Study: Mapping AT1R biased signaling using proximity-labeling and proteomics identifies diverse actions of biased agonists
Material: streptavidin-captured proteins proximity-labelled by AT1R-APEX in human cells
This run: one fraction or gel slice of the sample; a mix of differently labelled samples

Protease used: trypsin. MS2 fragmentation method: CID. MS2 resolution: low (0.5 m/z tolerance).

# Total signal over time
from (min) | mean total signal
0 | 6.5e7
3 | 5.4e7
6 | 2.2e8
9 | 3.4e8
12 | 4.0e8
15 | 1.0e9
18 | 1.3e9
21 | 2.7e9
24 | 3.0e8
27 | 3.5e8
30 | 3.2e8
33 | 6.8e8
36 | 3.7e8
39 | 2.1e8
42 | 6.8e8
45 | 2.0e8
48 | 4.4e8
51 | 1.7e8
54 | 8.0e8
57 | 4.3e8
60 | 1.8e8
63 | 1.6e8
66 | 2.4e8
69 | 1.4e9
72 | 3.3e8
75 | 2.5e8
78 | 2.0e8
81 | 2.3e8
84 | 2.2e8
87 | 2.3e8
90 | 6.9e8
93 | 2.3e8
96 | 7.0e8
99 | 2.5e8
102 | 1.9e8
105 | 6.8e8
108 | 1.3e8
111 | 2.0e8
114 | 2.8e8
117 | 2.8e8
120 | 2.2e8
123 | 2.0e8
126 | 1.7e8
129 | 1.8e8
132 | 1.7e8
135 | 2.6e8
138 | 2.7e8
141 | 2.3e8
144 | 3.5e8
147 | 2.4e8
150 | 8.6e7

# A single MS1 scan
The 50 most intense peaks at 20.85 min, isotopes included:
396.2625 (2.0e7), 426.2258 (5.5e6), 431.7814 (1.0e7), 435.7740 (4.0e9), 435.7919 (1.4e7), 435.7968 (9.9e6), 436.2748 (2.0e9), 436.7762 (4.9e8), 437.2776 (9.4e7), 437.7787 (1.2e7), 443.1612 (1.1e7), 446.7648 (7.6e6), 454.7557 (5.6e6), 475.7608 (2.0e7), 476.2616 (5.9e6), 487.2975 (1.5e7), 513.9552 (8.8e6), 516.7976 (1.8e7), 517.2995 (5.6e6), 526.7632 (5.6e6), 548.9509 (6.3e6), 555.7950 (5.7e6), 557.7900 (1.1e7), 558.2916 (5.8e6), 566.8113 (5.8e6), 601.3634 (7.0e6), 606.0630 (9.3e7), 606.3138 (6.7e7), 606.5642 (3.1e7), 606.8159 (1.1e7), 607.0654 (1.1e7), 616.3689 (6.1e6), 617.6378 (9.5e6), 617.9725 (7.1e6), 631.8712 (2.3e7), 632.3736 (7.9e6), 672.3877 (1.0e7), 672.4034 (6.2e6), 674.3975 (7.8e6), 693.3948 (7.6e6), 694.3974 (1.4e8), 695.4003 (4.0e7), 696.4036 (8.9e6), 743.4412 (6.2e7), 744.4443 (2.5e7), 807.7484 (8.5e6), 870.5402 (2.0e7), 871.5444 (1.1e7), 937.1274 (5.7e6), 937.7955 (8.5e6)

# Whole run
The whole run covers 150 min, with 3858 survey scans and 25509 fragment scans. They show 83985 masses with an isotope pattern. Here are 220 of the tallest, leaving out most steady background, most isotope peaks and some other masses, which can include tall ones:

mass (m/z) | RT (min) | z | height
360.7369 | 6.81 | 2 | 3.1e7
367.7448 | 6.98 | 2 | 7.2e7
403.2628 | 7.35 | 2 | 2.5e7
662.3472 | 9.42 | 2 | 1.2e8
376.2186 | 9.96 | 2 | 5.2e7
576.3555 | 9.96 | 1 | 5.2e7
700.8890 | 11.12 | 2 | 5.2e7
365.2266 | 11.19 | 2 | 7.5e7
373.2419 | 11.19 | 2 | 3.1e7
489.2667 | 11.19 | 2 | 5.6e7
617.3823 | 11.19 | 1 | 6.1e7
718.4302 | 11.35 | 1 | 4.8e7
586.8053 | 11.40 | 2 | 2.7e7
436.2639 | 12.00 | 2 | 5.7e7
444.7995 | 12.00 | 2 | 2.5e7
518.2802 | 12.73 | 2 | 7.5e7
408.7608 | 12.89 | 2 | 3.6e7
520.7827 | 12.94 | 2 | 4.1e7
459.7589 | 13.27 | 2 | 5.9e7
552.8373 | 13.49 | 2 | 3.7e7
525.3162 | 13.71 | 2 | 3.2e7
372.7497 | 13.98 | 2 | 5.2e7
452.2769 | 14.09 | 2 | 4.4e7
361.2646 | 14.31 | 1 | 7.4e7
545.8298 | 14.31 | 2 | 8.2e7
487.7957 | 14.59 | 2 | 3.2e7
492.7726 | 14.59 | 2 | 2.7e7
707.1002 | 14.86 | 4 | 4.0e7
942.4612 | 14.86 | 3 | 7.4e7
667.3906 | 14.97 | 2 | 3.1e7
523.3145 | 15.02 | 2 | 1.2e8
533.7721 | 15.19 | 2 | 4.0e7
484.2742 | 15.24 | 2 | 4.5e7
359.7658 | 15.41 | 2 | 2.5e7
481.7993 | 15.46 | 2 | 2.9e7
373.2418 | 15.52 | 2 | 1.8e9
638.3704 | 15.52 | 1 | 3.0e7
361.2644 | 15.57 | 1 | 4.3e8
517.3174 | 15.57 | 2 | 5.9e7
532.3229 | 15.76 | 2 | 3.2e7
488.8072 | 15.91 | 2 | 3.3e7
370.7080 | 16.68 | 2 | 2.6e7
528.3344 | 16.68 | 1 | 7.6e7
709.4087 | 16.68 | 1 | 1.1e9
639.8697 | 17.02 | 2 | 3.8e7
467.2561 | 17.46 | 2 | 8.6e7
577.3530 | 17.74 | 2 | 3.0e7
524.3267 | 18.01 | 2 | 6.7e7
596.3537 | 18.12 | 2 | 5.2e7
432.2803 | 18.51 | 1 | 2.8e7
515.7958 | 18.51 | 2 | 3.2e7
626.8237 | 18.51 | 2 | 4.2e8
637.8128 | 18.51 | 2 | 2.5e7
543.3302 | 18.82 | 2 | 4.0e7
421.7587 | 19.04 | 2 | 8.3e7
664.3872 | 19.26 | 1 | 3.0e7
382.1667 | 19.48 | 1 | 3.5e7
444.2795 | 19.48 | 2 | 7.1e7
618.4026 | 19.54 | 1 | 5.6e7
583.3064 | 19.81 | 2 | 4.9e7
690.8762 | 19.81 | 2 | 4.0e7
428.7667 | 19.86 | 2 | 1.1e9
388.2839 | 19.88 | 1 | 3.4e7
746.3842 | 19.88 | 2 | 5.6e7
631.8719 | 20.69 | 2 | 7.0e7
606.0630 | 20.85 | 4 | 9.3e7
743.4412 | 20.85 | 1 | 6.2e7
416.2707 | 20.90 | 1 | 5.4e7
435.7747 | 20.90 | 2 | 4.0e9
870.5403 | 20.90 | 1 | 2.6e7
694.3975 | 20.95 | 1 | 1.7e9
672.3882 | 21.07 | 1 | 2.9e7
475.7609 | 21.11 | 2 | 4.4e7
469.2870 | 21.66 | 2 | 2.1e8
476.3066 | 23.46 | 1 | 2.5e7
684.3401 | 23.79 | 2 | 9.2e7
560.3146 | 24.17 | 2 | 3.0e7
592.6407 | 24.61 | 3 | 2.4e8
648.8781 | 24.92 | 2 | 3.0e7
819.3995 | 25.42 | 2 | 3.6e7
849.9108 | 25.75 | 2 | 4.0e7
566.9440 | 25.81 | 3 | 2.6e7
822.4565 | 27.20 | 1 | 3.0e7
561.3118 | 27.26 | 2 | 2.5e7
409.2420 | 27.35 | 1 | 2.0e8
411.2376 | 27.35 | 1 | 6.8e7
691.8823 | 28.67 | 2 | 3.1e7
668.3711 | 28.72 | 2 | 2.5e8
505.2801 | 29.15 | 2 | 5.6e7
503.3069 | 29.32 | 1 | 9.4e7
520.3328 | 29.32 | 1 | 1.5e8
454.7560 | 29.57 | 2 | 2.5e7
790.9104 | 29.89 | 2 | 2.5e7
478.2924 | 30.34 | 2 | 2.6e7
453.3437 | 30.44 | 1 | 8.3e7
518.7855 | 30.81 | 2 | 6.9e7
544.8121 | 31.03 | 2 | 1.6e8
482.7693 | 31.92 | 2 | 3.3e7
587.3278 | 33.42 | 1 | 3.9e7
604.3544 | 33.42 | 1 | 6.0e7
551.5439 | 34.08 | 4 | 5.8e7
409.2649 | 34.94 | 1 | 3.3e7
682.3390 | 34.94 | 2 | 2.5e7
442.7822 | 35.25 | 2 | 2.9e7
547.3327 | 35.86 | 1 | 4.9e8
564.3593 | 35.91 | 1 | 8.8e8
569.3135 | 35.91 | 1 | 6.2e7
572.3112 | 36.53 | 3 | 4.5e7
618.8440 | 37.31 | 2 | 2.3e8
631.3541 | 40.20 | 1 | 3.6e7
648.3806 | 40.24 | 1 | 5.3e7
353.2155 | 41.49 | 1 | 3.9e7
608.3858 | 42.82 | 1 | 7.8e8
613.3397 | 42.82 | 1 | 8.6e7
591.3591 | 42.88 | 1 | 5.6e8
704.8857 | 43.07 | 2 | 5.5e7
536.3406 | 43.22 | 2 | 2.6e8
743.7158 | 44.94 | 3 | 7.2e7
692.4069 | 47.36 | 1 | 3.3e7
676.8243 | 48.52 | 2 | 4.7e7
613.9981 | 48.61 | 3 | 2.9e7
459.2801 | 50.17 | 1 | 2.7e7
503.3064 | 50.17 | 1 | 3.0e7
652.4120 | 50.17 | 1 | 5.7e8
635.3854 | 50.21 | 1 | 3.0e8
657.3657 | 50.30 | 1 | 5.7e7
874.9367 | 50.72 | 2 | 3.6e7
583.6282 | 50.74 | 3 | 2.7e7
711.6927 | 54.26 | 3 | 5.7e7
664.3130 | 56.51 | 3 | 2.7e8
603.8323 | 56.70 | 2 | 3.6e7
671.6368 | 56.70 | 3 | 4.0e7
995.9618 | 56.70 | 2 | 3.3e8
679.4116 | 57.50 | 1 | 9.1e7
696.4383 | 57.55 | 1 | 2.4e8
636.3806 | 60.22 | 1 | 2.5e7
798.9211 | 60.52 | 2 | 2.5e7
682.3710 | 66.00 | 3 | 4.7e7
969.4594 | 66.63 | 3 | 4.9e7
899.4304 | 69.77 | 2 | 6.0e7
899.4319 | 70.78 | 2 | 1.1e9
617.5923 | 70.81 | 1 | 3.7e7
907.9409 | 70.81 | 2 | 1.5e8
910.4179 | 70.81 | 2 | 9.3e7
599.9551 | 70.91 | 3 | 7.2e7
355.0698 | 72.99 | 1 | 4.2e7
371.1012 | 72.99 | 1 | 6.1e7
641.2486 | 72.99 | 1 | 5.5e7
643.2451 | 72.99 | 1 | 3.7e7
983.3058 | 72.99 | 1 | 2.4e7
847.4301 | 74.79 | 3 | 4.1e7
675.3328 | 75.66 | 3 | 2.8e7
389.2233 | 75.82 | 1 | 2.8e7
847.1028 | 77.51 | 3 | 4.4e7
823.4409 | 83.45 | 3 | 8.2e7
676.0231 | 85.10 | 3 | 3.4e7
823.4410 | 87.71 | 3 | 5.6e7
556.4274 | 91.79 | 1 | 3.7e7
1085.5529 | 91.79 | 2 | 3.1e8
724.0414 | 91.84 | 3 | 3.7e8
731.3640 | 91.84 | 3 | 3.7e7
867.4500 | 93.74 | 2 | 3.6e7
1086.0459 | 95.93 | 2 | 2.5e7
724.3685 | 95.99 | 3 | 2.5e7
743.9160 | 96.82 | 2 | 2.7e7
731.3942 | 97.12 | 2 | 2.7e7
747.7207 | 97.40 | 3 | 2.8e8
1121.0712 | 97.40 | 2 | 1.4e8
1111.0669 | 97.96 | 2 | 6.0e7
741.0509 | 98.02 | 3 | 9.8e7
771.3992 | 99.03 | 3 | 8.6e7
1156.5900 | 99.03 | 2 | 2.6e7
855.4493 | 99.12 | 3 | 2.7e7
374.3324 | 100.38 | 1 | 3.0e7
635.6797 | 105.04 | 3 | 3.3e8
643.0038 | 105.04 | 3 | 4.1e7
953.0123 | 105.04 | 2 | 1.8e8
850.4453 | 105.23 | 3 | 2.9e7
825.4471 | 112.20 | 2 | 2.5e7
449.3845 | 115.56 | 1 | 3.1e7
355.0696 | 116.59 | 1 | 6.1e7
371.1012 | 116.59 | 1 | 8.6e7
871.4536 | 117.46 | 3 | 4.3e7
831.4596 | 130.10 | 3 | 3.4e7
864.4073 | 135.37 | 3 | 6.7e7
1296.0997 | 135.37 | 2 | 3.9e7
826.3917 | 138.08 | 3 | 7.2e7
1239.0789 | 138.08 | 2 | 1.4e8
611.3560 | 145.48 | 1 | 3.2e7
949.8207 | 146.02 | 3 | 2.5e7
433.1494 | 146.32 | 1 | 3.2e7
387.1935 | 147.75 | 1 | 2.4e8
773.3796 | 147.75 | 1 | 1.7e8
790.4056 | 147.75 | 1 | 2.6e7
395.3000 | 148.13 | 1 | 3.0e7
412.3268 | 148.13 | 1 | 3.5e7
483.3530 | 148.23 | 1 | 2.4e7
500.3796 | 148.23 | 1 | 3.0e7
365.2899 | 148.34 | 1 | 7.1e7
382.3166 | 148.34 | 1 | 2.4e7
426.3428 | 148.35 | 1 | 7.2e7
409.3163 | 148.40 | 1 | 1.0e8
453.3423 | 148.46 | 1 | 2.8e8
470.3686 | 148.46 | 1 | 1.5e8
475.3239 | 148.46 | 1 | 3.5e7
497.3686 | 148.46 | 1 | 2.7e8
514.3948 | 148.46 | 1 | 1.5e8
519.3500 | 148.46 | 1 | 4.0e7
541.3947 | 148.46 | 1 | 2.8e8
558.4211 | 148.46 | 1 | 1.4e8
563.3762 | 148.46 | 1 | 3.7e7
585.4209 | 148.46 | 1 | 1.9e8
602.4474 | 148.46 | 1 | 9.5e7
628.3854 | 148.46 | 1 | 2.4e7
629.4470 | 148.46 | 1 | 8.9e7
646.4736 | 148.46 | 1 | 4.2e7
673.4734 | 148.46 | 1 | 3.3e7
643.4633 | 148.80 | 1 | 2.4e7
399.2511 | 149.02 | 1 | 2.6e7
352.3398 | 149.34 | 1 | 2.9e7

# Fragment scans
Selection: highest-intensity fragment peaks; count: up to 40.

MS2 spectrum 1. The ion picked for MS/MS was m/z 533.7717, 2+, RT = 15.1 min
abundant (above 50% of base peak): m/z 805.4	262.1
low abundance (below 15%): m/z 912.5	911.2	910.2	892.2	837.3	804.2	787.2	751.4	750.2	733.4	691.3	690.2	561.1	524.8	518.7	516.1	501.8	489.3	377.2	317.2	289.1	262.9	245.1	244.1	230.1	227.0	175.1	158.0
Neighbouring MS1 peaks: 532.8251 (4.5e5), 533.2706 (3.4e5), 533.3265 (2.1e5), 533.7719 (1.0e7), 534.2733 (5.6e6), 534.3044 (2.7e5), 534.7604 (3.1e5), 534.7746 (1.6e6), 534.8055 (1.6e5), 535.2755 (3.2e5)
Fragment matches: 175.1 [y1]; 245.1 [y2-NH3]; 262.1 [y2]; 317.2 [b1]; 377.2 [y3]; 524.8 [parent-H2O^2]; 690.2 [b4]; 691.3 [b4+i]; 750.2 [y6]; 805.4 [b5]
Shortlist: {"(+229.16)-SPFEDSR": 0.95}

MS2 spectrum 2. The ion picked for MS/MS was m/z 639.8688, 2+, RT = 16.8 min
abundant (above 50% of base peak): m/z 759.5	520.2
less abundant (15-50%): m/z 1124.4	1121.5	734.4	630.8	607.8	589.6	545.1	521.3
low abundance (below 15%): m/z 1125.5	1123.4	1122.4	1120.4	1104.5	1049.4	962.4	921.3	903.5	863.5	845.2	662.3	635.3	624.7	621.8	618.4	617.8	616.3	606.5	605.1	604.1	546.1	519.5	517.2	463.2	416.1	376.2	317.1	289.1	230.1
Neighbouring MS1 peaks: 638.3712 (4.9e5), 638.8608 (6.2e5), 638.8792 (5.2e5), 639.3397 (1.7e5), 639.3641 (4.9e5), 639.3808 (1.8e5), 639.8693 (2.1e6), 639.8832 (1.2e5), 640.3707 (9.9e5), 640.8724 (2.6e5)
Fragment matches: 289.1 [a1]; 317.1 [b1]; 376.2 [y1]; 416.1 [b2]; 463.2 [y2]; 517.2 [a3]; 520.2 [y3]; 521.3 [y3+i]; 545.1 [b3]; 546.1 [b3+i]; 616.3 [a4]; 630.8 [parent-H2O^2]; 635.3 [y4]; 734.4 [y5]; 759.5 [b5]; 863.5 [y6]; 903.5 [b7]; 962.4 [y7]
Shortlist: {"(+229.16)-SVEVDGSK(+229.16)": 0.99}

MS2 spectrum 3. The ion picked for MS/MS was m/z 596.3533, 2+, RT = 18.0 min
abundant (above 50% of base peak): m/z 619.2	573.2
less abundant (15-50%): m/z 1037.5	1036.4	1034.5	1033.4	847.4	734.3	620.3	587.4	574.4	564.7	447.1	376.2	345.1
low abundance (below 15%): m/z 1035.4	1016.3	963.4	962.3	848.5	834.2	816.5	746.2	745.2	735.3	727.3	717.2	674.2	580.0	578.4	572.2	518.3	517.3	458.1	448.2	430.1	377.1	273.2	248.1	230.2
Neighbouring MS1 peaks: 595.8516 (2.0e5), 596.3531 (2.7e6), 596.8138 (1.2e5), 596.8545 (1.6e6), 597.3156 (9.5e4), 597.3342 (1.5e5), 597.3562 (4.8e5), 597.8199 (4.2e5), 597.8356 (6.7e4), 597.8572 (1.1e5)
Fragment matches: 345.1 [b1]; 376.2 [y1]; 377.1 [y1+i]; 447.1 [y2]; 448.2 [y2+i]; 458.1 [b2]; 518.3 [y3]; 573.2 [b3]; 587.4 [parent-H2O^2]; 619.2 [y4]; 620.3 [y4+i]; 674.2 [b4]; 727.3 [b5-H2O]; 734.3 [y5]; 735.3 [y5+i]; 745.2 [b5]; 746.2 [b5+i]; 816.5 [b6]; 847.4 [y6]; 848.5 [y6+i]
Shortlist: {"(+229.16)-DIDTAAK(+229.16)": 0.99}

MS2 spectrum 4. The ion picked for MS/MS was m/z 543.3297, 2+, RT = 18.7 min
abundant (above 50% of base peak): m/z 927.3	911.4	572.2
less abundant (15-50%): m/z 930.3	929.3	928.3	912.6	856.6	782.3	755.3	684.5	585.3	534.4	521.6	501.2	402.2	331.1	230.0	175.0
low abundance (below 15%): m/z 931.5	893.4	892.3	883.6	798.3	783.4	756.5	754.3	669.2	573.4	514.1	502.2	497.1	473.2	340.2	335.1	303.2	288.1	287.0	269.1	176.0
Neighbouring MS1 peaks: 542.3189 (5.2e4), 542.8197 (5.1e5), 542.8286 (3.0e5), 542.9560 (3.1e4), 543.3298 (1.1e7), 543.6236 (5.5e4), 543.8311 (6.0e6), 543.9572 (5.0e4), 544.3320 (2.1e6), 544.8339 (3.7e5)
Fragment matches: 175.0 [y1]; 287.0 [y2-NH3]; 303.2 [a1]; 331.1 [b1]; 402.2 [b2]; 473.2 [a3]; 497.1 [y4-NH3]; 501.2 [b3]; 502.2 [b3+i]; 514.1 [y4]; 534.4 [parent-H2O^2]; 572.2 [b4]; 573.4 [b4+i]; 585.3 [y5]; 669.2 [b5]; 684.5 [y6]; 754.3 [a6]; 755.3 [y7]; 782.3 [b6]; 783.4 [b6+i]; 911.4 [b7]; 912.6 [b7+i]
Shortlist: {"(+229.16)-TAVAPIER": 0.99}

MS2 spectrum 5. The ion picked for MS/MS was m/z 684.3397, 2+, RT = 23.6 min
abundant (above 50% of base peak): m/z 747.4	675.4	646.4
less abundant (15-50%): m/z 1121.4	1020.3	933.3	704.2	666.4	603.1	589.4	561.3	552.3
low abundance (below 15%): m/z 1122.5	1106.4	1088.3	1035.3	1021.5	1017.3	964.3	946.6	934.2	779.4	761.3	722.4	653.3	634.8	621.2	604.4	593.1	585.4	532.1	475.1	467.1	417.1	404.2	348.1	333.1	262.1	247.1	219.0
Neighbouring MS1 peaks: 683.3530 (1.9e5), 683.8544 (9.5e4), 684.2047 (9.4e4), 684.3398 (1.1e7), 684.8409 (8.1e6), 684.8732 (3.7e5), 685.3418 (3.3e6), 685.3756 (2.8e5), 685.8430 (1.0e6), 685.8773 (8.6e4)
Fragment matches: 219.0 [a2]; 247.1 [b2]; 262.1 [y2]; 333.1 [y3]; 348.1 [b3]; 404.2 [y4]; 417.1 [b4-H2O]; 467.1 [y10^2]; 475.1 [y5]; 532.1 [y6]; 552.3 [y12-H2O^2]; 561.3 [y12^2]; 589.4 [y7]; 593.1 [a5]; 603.1 [b5-H2O]; 621.2 [b5]; 634.8 [y13^2]; 646.4 [y8]; 675.4 [parent-H2O^2]; 704.2 [b6-H2O]; 722.4 [b6]; 747.4 [y9]; 761.3 [b7-H2O]; 779.4 [b7]; 933.3 [y10]; 934.2 [y10+i]; 964.3 [b10]; 1017.3 [b11-H2O]; 1020.3 [y11]; 1021.5 [y11+i]; 1035.3 [b11]; 1088.3 [b12-H2O]; 1106.4 [b12]; 1121.4 [y12]; 1122.5 [y12+i]
Shortlist: {"VFTSWTGGGAAASR": 0.99}

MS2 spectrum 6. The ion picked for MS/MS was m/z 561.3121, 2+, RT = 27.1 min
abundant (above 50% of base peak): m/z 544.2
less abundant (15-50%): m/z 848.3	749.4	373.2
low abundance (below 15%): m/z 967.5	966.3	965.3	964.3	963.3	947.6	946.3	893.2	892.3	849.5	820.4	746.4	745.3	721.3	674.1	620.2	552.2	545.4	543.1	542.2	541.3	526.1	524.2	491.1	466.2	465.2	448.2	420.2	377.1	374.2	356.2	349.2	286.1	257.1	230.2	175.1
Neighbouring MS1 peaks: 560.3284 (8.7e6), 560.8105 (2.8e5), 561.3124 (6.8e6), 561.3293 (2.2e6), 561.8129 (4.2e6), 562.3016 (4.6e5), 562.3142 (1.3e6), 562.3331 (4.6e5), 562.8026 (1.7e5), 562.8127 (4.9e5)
Fragment matches: 175.1 [y1]; 257.1 [y2-NH3]; 349.2 [a1]; 356.2 [y3-NH3]; 373.2 [y3]; 374.2 [y3+i]; 377.1 [b1]; 420.2 [a2]; 448.2 [b2]; 541.3 [y5-H2O]; 542.2 [y5-NH3]; 552.2 [parent-H2O^2]; 674.1 [y6]; 721.3 [a5]; 745.3 [y7]; 746.4 [y7+i]; 749.4 [b5]; 848.3 [b6]; 849.5 [b6+i]
Shortlist: {"(+229.16)-FADGEVVR": 0.99}

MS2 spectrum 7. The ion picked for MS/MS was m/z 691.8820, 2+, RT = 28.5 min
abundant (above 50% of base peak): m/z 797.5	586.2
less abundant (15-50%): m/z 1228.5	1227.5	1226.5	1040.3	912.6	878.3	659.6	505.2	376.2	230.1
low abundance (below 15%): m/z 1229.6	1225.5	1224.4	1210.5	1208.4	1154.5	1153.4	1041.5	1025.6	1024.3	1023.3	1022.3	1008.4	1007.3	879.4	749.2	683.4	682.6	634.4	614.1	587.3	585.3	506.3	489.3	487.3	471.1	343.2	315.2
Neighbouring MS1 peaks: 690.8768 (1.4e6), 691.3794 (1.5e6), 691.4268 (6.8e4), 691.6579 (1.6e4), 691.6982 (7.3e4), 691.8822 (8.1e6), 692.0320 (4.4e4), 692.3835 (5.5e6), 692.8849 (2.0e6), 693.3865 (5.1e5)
Fragment matches: 315.2 [a1]; 343.2 [b1]; 376.2 [y1]; 471.1 [b2]; 487.3 [y2-H2O]; 505.2 [y2]; 506.3 [y2+i]; 586.2 [b3]; 587.3 [b3+i]; 634.4 [y3]; 749.2 [b4]; 797.5 [y4]; 878.3 [b5]; 879.4 [b5+i]; 912.6 [y5]; 1007.3 [b6]; 1008.4 [b6+i]; 1022.3 [y6-H2O]; 1023.3 [y6-NH3]; 1024.3 [y6-NH3+i]; 1040.3 [y6]; 1041.5 [y6+i]
Shortlist: {"(+229.16)-LQDYEEK(+229.16)": 0.99}

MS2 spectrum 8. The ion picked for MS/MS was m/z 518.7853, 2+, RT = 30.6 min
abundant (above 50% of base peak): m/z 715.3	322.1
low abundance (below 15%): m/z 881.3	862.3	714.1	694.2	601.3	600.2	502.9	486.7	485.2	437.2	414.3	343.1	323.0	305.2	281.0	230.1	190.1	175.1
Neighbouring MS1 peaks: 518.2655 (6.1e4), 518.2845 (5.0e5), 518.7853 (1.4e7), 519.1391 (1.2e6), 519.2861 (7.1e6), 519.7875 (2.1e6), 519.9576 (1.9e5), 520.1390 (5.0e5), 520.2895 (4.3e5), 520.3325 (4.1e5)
Fragment matches: 175.1 [y1]; 305.2 [y2-NH3]; 322.1 [y2]; 343.1 [b1]; 437.2 [y3]; 600.2 [b4]; 601.3 [b4+i]; 715.3 [b5]
Shortlist: {"(+229.16)-LAADDFR": 0.99}

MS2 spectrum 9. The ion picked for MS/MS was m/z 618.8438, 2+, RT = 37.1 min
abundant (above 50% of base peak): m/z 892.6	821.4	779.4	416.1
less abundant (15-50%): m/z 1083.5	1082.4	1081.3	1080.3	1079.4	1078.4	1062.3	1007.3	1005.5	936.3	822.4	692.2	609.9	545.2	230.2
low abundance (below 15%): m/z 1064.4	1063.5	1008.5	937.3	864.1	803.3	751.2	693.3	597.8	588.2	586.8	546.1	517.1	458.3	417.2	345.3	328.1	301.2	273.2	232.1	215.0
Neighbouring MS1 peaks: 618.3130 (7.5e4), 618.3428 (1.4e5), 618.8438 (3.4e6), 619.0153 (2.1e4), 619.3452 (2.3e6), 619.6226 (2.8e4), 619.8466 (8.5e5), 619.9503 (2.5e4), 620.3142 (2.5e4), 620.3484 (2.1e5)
Fragment matches: 215.0 [y2-NH3]; 232.1 [y2]; 273.2 [a1]; 301.2 [b1]; 328.1 [y3-NH3]; 345.3 [y3]; 416.1 [b2]; 417.2 [b2+i]; 458.3 [y4]; 517.1 [a3]; 545.2 [b3]; 546.1 [b3+i]; 588.2 [a4]; 609.9 [parent-H2O^2]; 692.2 [y6]; 693.3 [y6+i]; 779.4 [b5]; 803.3 [y7-H2O]; 821.4 [y7]; 822.4 [y7+i]; 892.6 [b6]; 936.3 [y8]; 937.3 [y8+i]; 1005.5 [b7]; 1062.3 [b8]; 1063.5 [b8+i]
Shortlist: {"(+229.16)-ADEAYLIGR": 0.99}

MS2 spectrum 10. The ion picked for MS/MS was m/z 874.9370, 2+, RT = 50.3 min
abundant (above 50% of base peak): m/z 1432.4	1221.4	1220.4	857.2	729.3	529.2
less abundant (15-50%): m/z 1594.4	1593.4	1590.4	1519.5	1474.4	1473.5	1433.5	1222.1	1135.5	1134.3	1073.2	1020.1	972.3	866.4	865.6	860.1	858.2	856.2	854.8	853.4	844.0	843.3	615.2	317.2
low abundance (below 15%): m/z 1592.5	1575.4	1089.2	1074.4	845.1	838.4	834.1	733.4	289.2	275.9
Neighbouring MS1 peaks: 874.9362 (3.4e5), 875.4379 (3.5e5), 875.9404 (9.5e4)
Fragment matches: 275.9 [y2]; 289.2 [a1]; 317.2 [b1]; 529.2 [b3]; 615.2 [y5]; 729.3 [y6]; 865.6 [parent-H2O^2]; 972.3 [y8]; 1020.1 [b7]; 1073.2 [y9]; 1074.4 [y9+i]; 1134.3 [b8]; 1135.5 [b8+i]; 1220.4 [y10]; 1221.4 [y10+i]; 1432.4 [y12]; 1433.5 [y12+i]; 1473.5 [b11]; 1474.4 [b11+i]
Shortlist: {"(+229.16)-SPDFTNENPLETR": 0.99}

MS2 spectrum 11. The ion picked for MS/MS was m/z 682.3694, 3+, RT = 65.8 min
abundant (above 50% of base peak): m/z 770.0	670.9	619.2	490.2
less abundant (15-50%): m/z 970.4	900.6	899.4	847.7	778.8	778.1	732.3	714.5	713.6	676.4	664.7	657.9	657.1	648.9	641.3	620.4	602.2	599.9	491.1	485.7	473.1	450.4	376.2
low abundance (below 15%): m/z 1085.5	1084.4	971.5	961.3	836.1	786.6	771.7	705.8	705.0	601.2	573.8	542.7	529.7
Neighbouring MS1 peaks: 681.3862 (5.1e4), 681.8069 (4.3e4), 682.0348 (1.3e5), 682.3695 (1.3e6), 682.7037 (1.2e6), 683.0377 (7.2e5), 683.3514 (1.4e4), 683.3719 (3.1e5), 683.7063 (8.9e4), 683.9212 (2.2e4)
Fragment matches: 376.2 [y1]; 485.7 [b7^2]; 490.2 [y2]; 491.1 [y2+i]; 542.7 [b8^2]; 573.8 [y8^2]; 599.9 [b9^2]; 602.2 [y3-NH3]; 619.2 [y3]; 641.3 [b4]; 657.1 [b10^2]; 676.4 [parent-H2O^3]; 713.6 [b11^2]; 732.3 [y4]; 778.8 [b12^2]; 899.4 [b6]; 961.3 [y6]; 970.4 [b7]; 971.5 [b7+i]; 1084.4 [b8]; 1085.5 [b8+i]
Shortlist: {"(+229.16)-VQALEEANNDLENK(+229.16)": 0.99}

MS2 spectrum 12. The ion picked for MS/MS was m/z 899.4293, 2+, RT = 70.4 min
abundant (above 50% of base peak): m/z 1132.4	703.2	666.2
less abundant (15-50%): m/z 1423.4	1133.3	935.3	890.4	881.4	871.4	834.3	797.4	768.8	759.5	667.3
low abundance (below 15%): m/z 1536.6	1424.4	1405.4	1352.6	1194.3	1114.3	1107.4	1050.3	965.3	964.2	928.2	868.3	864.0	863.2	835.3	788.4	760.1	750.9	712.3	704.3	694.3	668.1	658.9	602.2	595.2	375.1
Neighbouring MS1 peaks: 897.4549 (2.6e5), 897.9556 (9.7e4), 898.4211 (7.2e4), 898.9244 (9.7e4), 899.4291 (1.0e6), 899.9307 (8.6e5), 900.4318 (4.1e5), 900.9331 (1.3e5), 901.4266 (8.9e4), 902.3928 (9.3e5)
Fragment matches: 375.1 [y3]; 595.2 [b3]; 666.2 [b4]; 667.3 [b4+i]; 834.3 [b6]; 835.3 [b6+i]; 863.2 [y9]; 864.0 [y9+i]; 890.4 [parent-H2O^2]; 935.3 [b7]; 964.2 [y10]; 965.3 [y10+i]; 1050.3 [b8]; 1107.4 [b9]; 1114.3 [y12-H2O]; 1132.4 [y12]; 1133.3 [y12+i]; 1194.3 [b10]; 1352.6 [b12]; 1423.4 [b13]; 1424.4 [b13+i]; 1536.6 [b14]
Shortlist: {"(+229.16)-YDSAPATDGSGTALGW": 0.99}

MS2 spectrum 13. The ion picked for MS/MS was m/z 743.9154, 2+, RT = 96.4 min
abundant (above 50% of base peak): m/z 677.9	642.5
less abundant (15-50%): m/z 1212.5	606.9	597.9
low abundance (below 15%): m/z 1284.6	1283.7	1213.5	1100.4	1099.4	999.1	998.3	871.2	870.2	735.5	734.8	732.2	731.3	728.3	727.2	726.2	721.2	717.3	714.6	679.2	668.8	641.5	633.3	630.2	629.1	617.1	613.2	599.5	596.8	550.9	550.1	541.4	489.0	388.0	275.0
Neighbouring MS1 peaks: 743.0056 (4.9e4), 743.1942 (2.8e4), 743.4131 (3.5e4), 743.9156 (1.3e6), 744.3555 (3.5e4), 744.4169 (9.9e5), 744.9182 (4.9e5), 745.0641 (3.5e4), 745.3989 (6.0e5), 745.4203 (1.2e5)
Fragment matches: 275.0 [y3]; 629.1 [b3]; 630.2 [b3+i]; 734.8 [parent-H2O^2]; 870.2 [b5]; 871.2 [b5+i]; 998.3 [b6]; 999.1 [b6+i]; 1099.4 [b7]; 1100.4 [b7+i]; 1212.5 [b8]; 1213.5 [b8+i]; 1283.7 [b9]; 1284.6 [b9+i]
Shortlist: {"(+229.16)-VNWIQQTIAAN": 0.90}

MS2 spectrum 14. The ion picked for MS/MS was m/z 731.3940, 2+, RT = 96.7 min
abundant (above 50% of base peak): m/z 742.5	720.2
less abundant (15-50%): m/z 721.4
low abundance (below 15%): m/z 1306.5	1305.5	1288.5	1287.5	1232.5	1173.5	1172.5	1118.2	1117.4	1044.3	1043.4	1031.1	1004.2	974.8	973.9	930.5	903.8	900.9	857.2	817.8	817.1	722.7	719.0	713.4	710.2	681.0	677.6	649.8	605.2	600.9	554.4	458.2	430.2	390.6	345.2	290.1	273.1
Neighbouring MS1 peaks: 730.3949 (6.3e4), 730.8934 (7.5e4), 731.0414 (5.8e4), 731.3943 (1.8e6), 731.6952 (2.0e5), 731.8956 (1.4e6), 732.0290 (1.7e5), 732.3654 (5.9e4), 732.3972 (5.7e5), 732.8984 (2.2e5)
Fragment matches: 290.1 [y2]; 345.2 [b1]; 458.2 [b2]; 605.2 [b3]; 720.2 [b4]; 721.4 [b4+i]; 742.5 [y6]; 857.2 [y7]; 930.5 [b6]; 1004.2 [y8]; 1043.4 [b7]; 1044.3 [b7+i]; 1117.4 [y9]; 1118.2 [y9+i]; 1172.5 [b8]; 1173.5 [b8+i]; 1287.5 [b9]; 1288.5 [b9+i]
Shortlist: {"(+229.16)-DLFDPIIEDR": 0.99}

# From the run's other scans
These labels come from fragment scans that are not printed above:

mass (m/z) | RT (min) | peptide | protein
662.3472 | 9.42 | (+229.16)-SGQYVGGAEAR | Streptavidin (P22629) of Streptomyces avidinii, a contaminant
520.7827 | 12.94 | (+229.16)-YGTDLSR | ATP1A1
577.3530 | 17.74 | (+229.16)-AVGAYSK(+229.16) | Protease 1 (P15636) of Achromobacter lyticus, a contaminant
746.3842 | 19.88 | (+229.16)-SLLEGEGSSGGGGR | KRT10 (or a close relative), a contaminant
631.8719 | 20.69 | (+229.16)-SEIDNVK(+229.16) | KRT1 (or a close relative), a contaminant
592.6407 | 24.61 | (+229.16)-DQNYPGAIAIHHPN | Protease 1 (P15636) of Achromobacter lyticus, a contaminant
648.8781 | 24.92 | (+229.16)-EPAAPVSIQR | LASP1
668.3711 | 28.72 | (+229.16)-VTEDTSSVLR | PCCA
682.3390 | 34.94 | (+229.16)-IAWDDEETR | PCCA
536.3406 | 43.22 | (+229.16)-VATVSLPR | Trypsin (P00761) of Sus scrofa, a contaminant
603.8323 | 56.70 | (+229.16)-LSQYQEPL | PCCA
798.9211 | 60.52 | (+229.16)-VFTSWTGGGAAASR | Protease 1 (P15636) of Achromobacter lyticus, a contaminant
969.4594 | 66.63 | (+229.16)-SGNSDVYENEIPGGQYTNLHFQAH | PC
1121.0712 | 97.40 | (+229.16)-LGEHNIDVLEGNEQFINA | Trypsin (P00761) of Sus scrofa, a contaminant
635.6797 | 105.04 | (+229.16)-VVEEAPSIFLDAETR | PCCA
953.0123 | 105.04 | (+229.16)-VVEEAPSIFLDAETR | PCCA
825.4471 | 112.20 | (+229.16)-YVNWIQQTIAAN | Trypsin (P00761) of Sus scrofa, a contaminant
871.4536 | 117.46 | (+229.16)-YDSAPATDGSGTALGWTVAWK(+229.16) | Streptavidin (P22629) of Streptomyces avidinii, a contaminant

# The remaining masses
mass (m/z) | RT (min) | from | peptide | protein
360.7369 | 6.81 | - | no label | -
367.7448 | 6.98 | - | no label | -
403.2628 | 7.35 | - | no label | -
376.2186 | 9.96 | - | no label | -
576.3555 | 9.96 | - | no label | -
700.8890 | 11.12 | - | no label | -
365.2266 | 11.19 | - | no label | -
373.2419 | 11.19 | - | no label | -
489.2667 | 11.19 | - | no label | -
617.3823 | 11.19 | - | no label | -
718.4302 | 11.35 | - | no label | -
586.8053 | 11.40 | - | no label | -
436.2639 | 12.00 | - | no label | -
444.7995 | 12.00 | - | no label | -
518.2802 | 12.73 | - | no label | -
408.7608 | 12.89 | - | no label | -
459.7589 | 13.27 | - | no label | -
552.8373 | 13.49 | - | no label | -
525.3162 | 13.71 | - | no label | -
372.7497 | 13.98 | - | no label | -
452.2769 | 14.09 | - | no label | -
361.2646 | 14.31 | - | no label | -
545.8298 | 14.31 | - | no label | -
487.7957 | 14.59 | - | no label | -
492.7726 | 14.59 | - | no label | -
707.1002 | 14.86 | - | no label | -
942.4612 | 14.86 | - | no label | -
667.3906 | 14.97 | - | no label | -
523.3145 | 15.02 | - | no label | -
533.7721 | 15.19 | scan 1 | (+229.16)-SPFEDSR | IRS4
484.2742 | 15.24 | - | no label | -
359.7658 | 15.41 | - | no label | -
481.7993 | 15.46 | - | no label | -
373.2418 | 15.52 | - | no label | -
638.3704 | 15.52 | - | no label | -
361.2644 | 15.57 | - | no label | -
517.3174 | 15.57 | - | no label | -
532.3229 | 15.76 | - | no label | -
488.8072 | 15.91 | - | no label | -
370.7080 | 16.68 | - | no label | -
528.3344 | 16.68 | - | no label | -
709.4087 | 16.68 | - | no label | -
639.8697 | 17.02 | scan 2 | (+229.16)-SVEVDGSK(+229.16) | PCCA
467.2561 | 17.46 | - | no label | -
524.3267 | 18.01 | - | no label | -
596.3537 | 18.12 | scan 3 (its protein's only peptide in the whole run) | (+229.16)-DIDTAAK(+229.16) | ATP5MC1 (or a close relative) (rests on one peptide)
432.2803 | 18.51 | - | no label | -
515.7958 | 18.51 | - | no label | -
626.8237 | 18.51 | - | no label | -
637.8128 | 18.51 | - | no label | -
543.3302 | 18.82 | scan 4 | (+229.16)-TAVAPIER | SLC25A6 (or a close relative)
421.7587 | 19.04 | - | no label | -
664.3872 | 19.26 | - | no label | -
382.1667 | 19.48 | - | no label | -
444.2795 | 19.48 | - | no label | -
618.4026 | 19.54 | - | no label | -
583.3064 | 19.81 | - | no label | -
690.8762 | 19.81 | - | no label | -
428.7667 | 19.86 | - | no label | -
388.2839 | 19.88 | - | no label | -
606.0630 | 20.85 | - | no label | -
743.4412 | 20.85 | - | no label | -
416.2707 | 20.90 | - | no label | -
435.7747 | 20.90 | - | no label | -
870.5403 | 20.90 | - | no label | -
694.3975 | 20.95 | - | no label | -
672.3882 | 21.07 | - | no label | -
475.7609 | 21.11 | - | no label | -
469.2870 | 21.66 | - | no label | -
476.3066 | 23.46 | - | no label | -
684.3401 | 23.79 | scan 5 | VFTSWTGGGAAASR | Protease 1 (P15636) of Achromobacter lyticus, a contaminant
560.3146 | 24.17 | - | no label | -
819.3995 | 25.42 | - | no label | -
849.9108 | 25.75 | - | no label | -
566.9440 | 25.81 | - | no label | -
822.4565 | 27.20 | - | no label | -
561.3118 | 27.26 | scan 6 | (+229.16)-FADGEVVR | LBR
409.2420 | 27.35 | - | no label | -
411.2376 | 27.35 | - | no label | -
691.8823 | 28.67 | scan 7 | (+229.16)-LQDYEEK(+229.16) | EZR
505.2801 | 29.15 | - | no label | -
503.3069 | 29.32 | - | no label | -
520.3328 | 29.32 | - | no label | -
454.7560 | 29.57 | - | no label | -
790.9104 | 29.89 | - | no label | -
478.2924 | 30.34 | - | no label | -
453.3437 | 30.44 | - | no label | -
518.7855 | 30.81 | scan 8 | (+229.16)-LAADDFR | KRT10 (or a close relative), a contaminant
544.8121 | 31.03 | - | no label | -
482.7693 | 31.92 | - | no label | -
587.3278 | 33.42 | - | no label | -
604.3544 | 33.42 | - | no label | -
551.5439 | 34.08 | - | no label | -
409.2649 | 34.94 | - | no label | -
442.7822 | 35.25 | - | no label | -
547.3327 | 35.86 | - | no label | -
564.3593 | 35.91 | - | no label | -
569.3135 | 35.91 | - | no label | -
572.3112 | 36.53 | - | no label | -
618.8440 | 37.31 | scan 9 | (+229.16)-ADEAYLIGR | PC
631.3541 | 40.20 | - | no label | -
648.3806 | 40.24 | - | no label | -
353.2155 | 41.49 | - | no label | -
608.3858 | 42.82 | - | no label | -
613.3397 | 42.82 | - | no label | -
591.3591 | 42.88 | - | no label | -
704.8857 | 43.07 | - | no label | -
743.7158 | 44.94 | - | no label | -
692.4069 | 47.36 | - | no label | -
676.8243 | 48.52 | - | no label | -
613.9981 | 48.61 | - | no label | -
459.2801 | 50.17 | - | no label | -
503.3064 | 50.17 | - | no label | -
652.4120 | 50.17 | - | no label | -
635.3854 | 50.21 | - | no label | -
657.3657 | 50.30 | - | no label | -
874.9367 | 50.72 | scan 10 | (+229.16)-SPDFTNENPLETR | ATP1A1
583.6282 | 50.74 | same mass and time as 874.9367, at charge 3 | (+229.16)-SPDFTNENPLETR | ATP1A1
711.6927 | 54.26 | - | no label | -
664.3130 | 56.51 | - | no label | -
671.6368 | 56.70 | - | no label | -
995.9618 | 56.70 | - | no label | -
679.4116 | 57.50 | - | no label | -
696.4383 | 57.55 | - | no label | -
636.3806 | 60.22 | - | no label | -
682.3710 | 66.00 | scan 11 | (+229.16)-VQALEEANNDLENK(+229.16) | KRT9 (or a close relative), a contaminant
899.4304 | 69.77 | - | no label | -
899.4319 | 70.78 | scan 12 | (+229.16)-YDSAPATDGSGTALGW | Streptavidin (P22629) of Streptomyces avidinii, a contaminant
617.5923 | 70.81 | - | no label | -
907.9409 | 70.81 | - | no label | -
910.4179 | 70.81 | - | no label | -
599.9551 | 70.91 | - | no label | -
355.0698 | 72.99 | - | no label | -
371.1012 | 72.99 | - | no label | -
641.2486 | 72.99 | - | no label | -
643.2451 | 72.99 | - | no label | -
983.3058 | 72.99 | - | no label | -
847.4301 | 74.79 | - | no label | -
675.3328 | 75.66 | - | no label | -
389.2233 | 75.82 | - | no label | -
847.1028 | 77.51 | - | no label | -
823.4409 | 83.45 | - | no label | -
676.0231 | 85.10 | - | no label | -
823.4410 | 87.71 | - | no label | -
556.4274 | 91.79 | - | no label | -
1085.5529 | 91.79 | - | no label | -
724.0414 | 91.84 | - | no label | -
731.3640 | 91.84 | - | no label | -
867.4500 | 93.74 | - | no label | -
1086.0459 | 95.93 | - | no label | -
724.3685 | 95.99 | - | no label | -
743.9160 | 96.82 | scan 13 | (+229.16)-VNWIQQTIAAN | Trypsin (P00761) of Sus scrofa, a contaminant
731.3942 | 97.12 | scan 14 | (+229.16)-DLFDPIIEDR | CKB
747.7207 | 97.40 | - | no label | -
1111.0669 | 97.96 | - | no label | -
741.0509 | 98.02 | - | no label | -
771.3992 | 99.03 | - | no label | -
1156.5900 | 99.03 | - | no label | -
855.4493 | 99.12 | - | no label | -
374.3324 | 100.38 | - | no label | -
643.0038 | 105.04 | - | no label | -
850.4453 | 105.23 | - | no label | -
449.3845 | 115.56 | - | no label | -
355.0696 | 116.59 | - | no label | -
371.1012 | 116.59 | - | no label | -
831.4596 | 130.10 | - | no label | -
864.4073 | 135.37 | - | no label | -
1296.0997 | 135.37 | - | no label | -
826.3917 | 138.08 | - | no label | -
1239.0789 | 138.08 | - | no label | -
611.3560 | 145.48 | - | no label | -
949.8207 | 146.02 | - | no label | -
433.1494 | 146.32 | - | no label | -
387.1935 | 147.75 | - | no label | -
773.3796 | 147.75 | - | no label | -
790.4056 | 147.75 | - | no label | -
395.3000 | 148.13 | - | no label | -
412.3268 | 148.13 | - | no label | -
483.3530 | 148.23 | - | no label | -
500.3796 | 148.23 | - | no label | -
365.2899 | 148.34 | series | likely a PEG-type polymer or detergent, in a series with steps of C2H4O | -
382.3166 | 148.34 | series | likely a PEG-type polymer or detergent, in a series with steps of C2H4O | -
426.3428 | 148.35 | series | likely a PEG-type polymer or detergent, in a series with steps of C2H4O | -
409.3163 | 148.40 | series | likely a PEG-type polymer or detergent, in a series with steps of C2H4O | -
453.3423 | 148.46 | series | likely a PEG-type polymer or detergent, in a series with steps of C2H4O | -
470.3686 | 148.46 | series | likely a PEG-type polymer or detergent, in a series with steps of C2H4O | -
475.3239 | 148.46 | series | likely a PEG-type polymer or detergent, in a series with steps of C2H4O | -
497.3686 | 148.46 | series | likely a PEG-type polymer or detergent, in a series with steps of C2H4O | -
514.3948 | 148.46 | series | likely a PEG-type polymer or detergent, in a series with steps of C2H4O | -
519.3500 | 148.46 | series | likely a PEG-type polymer or detergent, in a series with steps of C2H4O | -
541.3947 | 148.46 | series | likely a PEG-type polymer or detergent, in a series with steps of C2H4O | -
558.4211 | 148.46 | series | likely a PEG-type polymer or detergent, in a series with steps of C2H4O | -
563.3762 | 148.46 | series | likely a PEG-type polymer or detergent, in a series with steps of C2H4O | -
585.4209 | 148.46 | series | likely a PEG-type polymer or detergent, in a series with steps of C2H4O | -
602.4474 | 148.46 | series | likely a PEG-type polymer or detergent, in a series with steps of C2H4O | -
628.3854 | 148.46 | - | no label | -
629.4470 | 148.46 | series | likely a PEG-type polymer or detergent, in a series with steps of C2H4O | -
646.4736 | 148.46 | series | likely a PEG-type polymer or detergent, in a series with steps of C2H4O | -
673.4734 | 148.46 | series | likely a PEG-type polymer or detergent, in a series with steps of C2H4O | -
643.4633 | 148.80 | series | likely a PEG-type polymer or detergent, in a series with steps of C2H4O | -
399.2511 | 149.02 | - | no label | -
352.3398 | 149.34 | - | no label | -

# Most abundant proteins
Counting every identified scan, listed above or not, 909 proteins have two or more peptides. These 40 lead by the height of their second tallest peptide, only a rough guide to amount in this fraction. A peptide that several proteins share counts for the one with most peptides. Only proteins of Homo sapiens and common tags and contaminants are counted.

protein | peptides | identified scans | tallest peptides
Propionyl-CoA carboxylase alpha chain, mitochondrial (PCCA, P05165) | 54 | 81 | 2.5e8 1.8e8 3.8e7
Trypsin (P00761, Sus scrofa), a common contaminant | 16 | 42 | 2.6e8 1.4e8 2.7e7
Streptavidin (P22629, Streptomyces avidinii), a common contaminant | 21 | 39 | 1.1e9 1.2e8 4.3e7
Protease 1 (P15636, Achromobacter lyticus), a common contaminant | 23 | 32 | 2.4e8 9.2e7 3.0e7
Keratin, type I cytoskeletal 10 (KRT10, P13645), a common contaminant | 24 | 32 | 6.9e7 5.6e7 4.3e7
Pyruvate carboxylase, mitochondrial (PC, P11498) | 72 | 111 | 2.3e8 4.9e7 2.3e7
Sodium/potassium-transporting ATPase subunit alpha-1 (ATP1A1, P05023) | 27 | 39 | 4.1e7 3.6e7 1.1e7
Ezrin (EZR, P15311) | 17 | 17 | 3.1e7 2.2e7 2.2e6
LIM and SH3 domain protein 1 (LASP1, Q14847) | 9 | 12 | 3.0e7 1.9e7 4.6e6
Keratin, type II cytoskeletal 1 (KRT1, P04264), a common contaminant | 32 | 51 | 7.0e7 1.8e7 7.7e6
Clathrin heavy chain 1 (CLTC, Q00610) | 49 | 53 | 1.8e7 1.7e7 1.4e7
Delta(14)-sterol reductase LBR (LBR, Q14739) | 4 | 4 | 2.5e7 1.7e7 4.1e5
Acetyl-CoA carboxylase 1 (ACACA, Q13085) | 75 | 103 | 1.6e7 1.5e7 1.1e7
Heat shock protein HSP 90-alpha (HSP90AA1, P07900) | 15 | 20 | 2.7e7 1.5e7 9.2e6
Src substrate cortactin (CTTN, Q14247) | 19 | 24 | 1.9e7 1.4e7 7.5e6
Hepatocyte growth factor-regulated tyrosine kinase substrate (HGS, O14964) | 14 | 15 | 1.4e7 1.3e7 8.6e6
Poly(rC)-binding protein 1 (PCBP1, Q15365) | 7 | 11 | 1.3e7 1.3e7 5.8e5
Alpha-actinin-4 (ACTN4, O43707) | 41 | 65 | 1.2e7 1.1e7 7.1e6
Insulin receptor substrate 4 (IRS4, O14654) | 19 | 36 | 4.0e7 1.1e7 1.0e7
Lipolysis-stimulated lipoprotein receptor (LSR, Q86X29) | 11 | 11 | 1.7e7 1.0e7 7.1e6
Creatine kinase B-type (CKB, P12277) | 9 | 14 | 2.7e7 9.9e6 5.8e6
Filamin-A (FLNA, P21333) | 36 | 39 | 1.0e7 7.8e6 5.7e6
Neutral amino acid transporter B(0) (SLC1A5, Q15758) | 11 | 12 | 2.2e7 7.8e6 1.8e6
Actin, cytoplasmic 2 (ACTG1, P63261) | 15 | 34 | 8.2e7 7.0e6 4.6e6
Band 4.1-like protein 3 (EPB41L3, Q9Y2J2) | 11 | 12 | 1.0e7 6.4e6 1.3e6
Protein TFG (TFG, Q92734) | 8 | 8 | 8.1e6 6.4e6 2.8e6
Elongation factor 2 (EEF2, P13639) | 14 | 16 | 9.3e6 6.1e6 5.1e6
Band 4.1-like protein 2 (EPB41L2, O43491) | 21 | 21 | 1.1e7 6.0e6 5.7e6
Keratin, type II cytoskeletal 2 epidermal (KRT2, P35908), a common contaminant | 16 | 24 | 1.1e7 5.9e6 4.9e6
Monocarboxylate transporter 1 (SLC16A1, P53985) | 6 | 7 | 1.0e7 5.9e6 1.0e6
Keratin, type I cytoskeletal 9 (KRT9, P35527), a common contaminant | 15 | 26 | 4.7e7 5.8e6 5.5e6
Dolichyl-diphosphooligosaccharide--protein glycosyltransferase subunit 2 (RPN2, P04844) | 5 | 5 | 9.4e6 5.6e6 5.4e5
Dolichyl-diphosphooligosaccharide--protein glycosyltransferase subunit 1 (RPN1, P04843) | 9 | 10 | 5.3e6 5.3e6 1.1e6
Very-long-chain (3R)-3-hydroxyacyl-CoA dehydratase 3 (HACD3, Q9P035) | 6 | 6 | 7.2e6 5.2e6 7.6e5
Serine/arginine-rich splicing factor 6 (SRSF6, Q13247) | 4 | 4 | 7.9e6 4.9e6 1.5e6
Ras-related protein Rab-35 (RAB35, Q15286) | 5 | 5 | 6.7e6 4.8e6 1.2e5
Isoform 2 of Tropomyosin alpha-3 chain (TPM3, P06753-2) | 5 | 5 | 7.5e6 4.8e6 3.4e6
Histone H4 (H4C1, P62805) | 5 | 5 | 2.3e7 4.6e6 3.8e6
B-cell receptor-associated protein 31 (BCAP31, P51572) | 2 | 5 | 1.8e7 4.5e6
Catenin delta-1 (CTNND1, O60716) | 15 | 19 | 5.1e6 4.4e6 4.2e6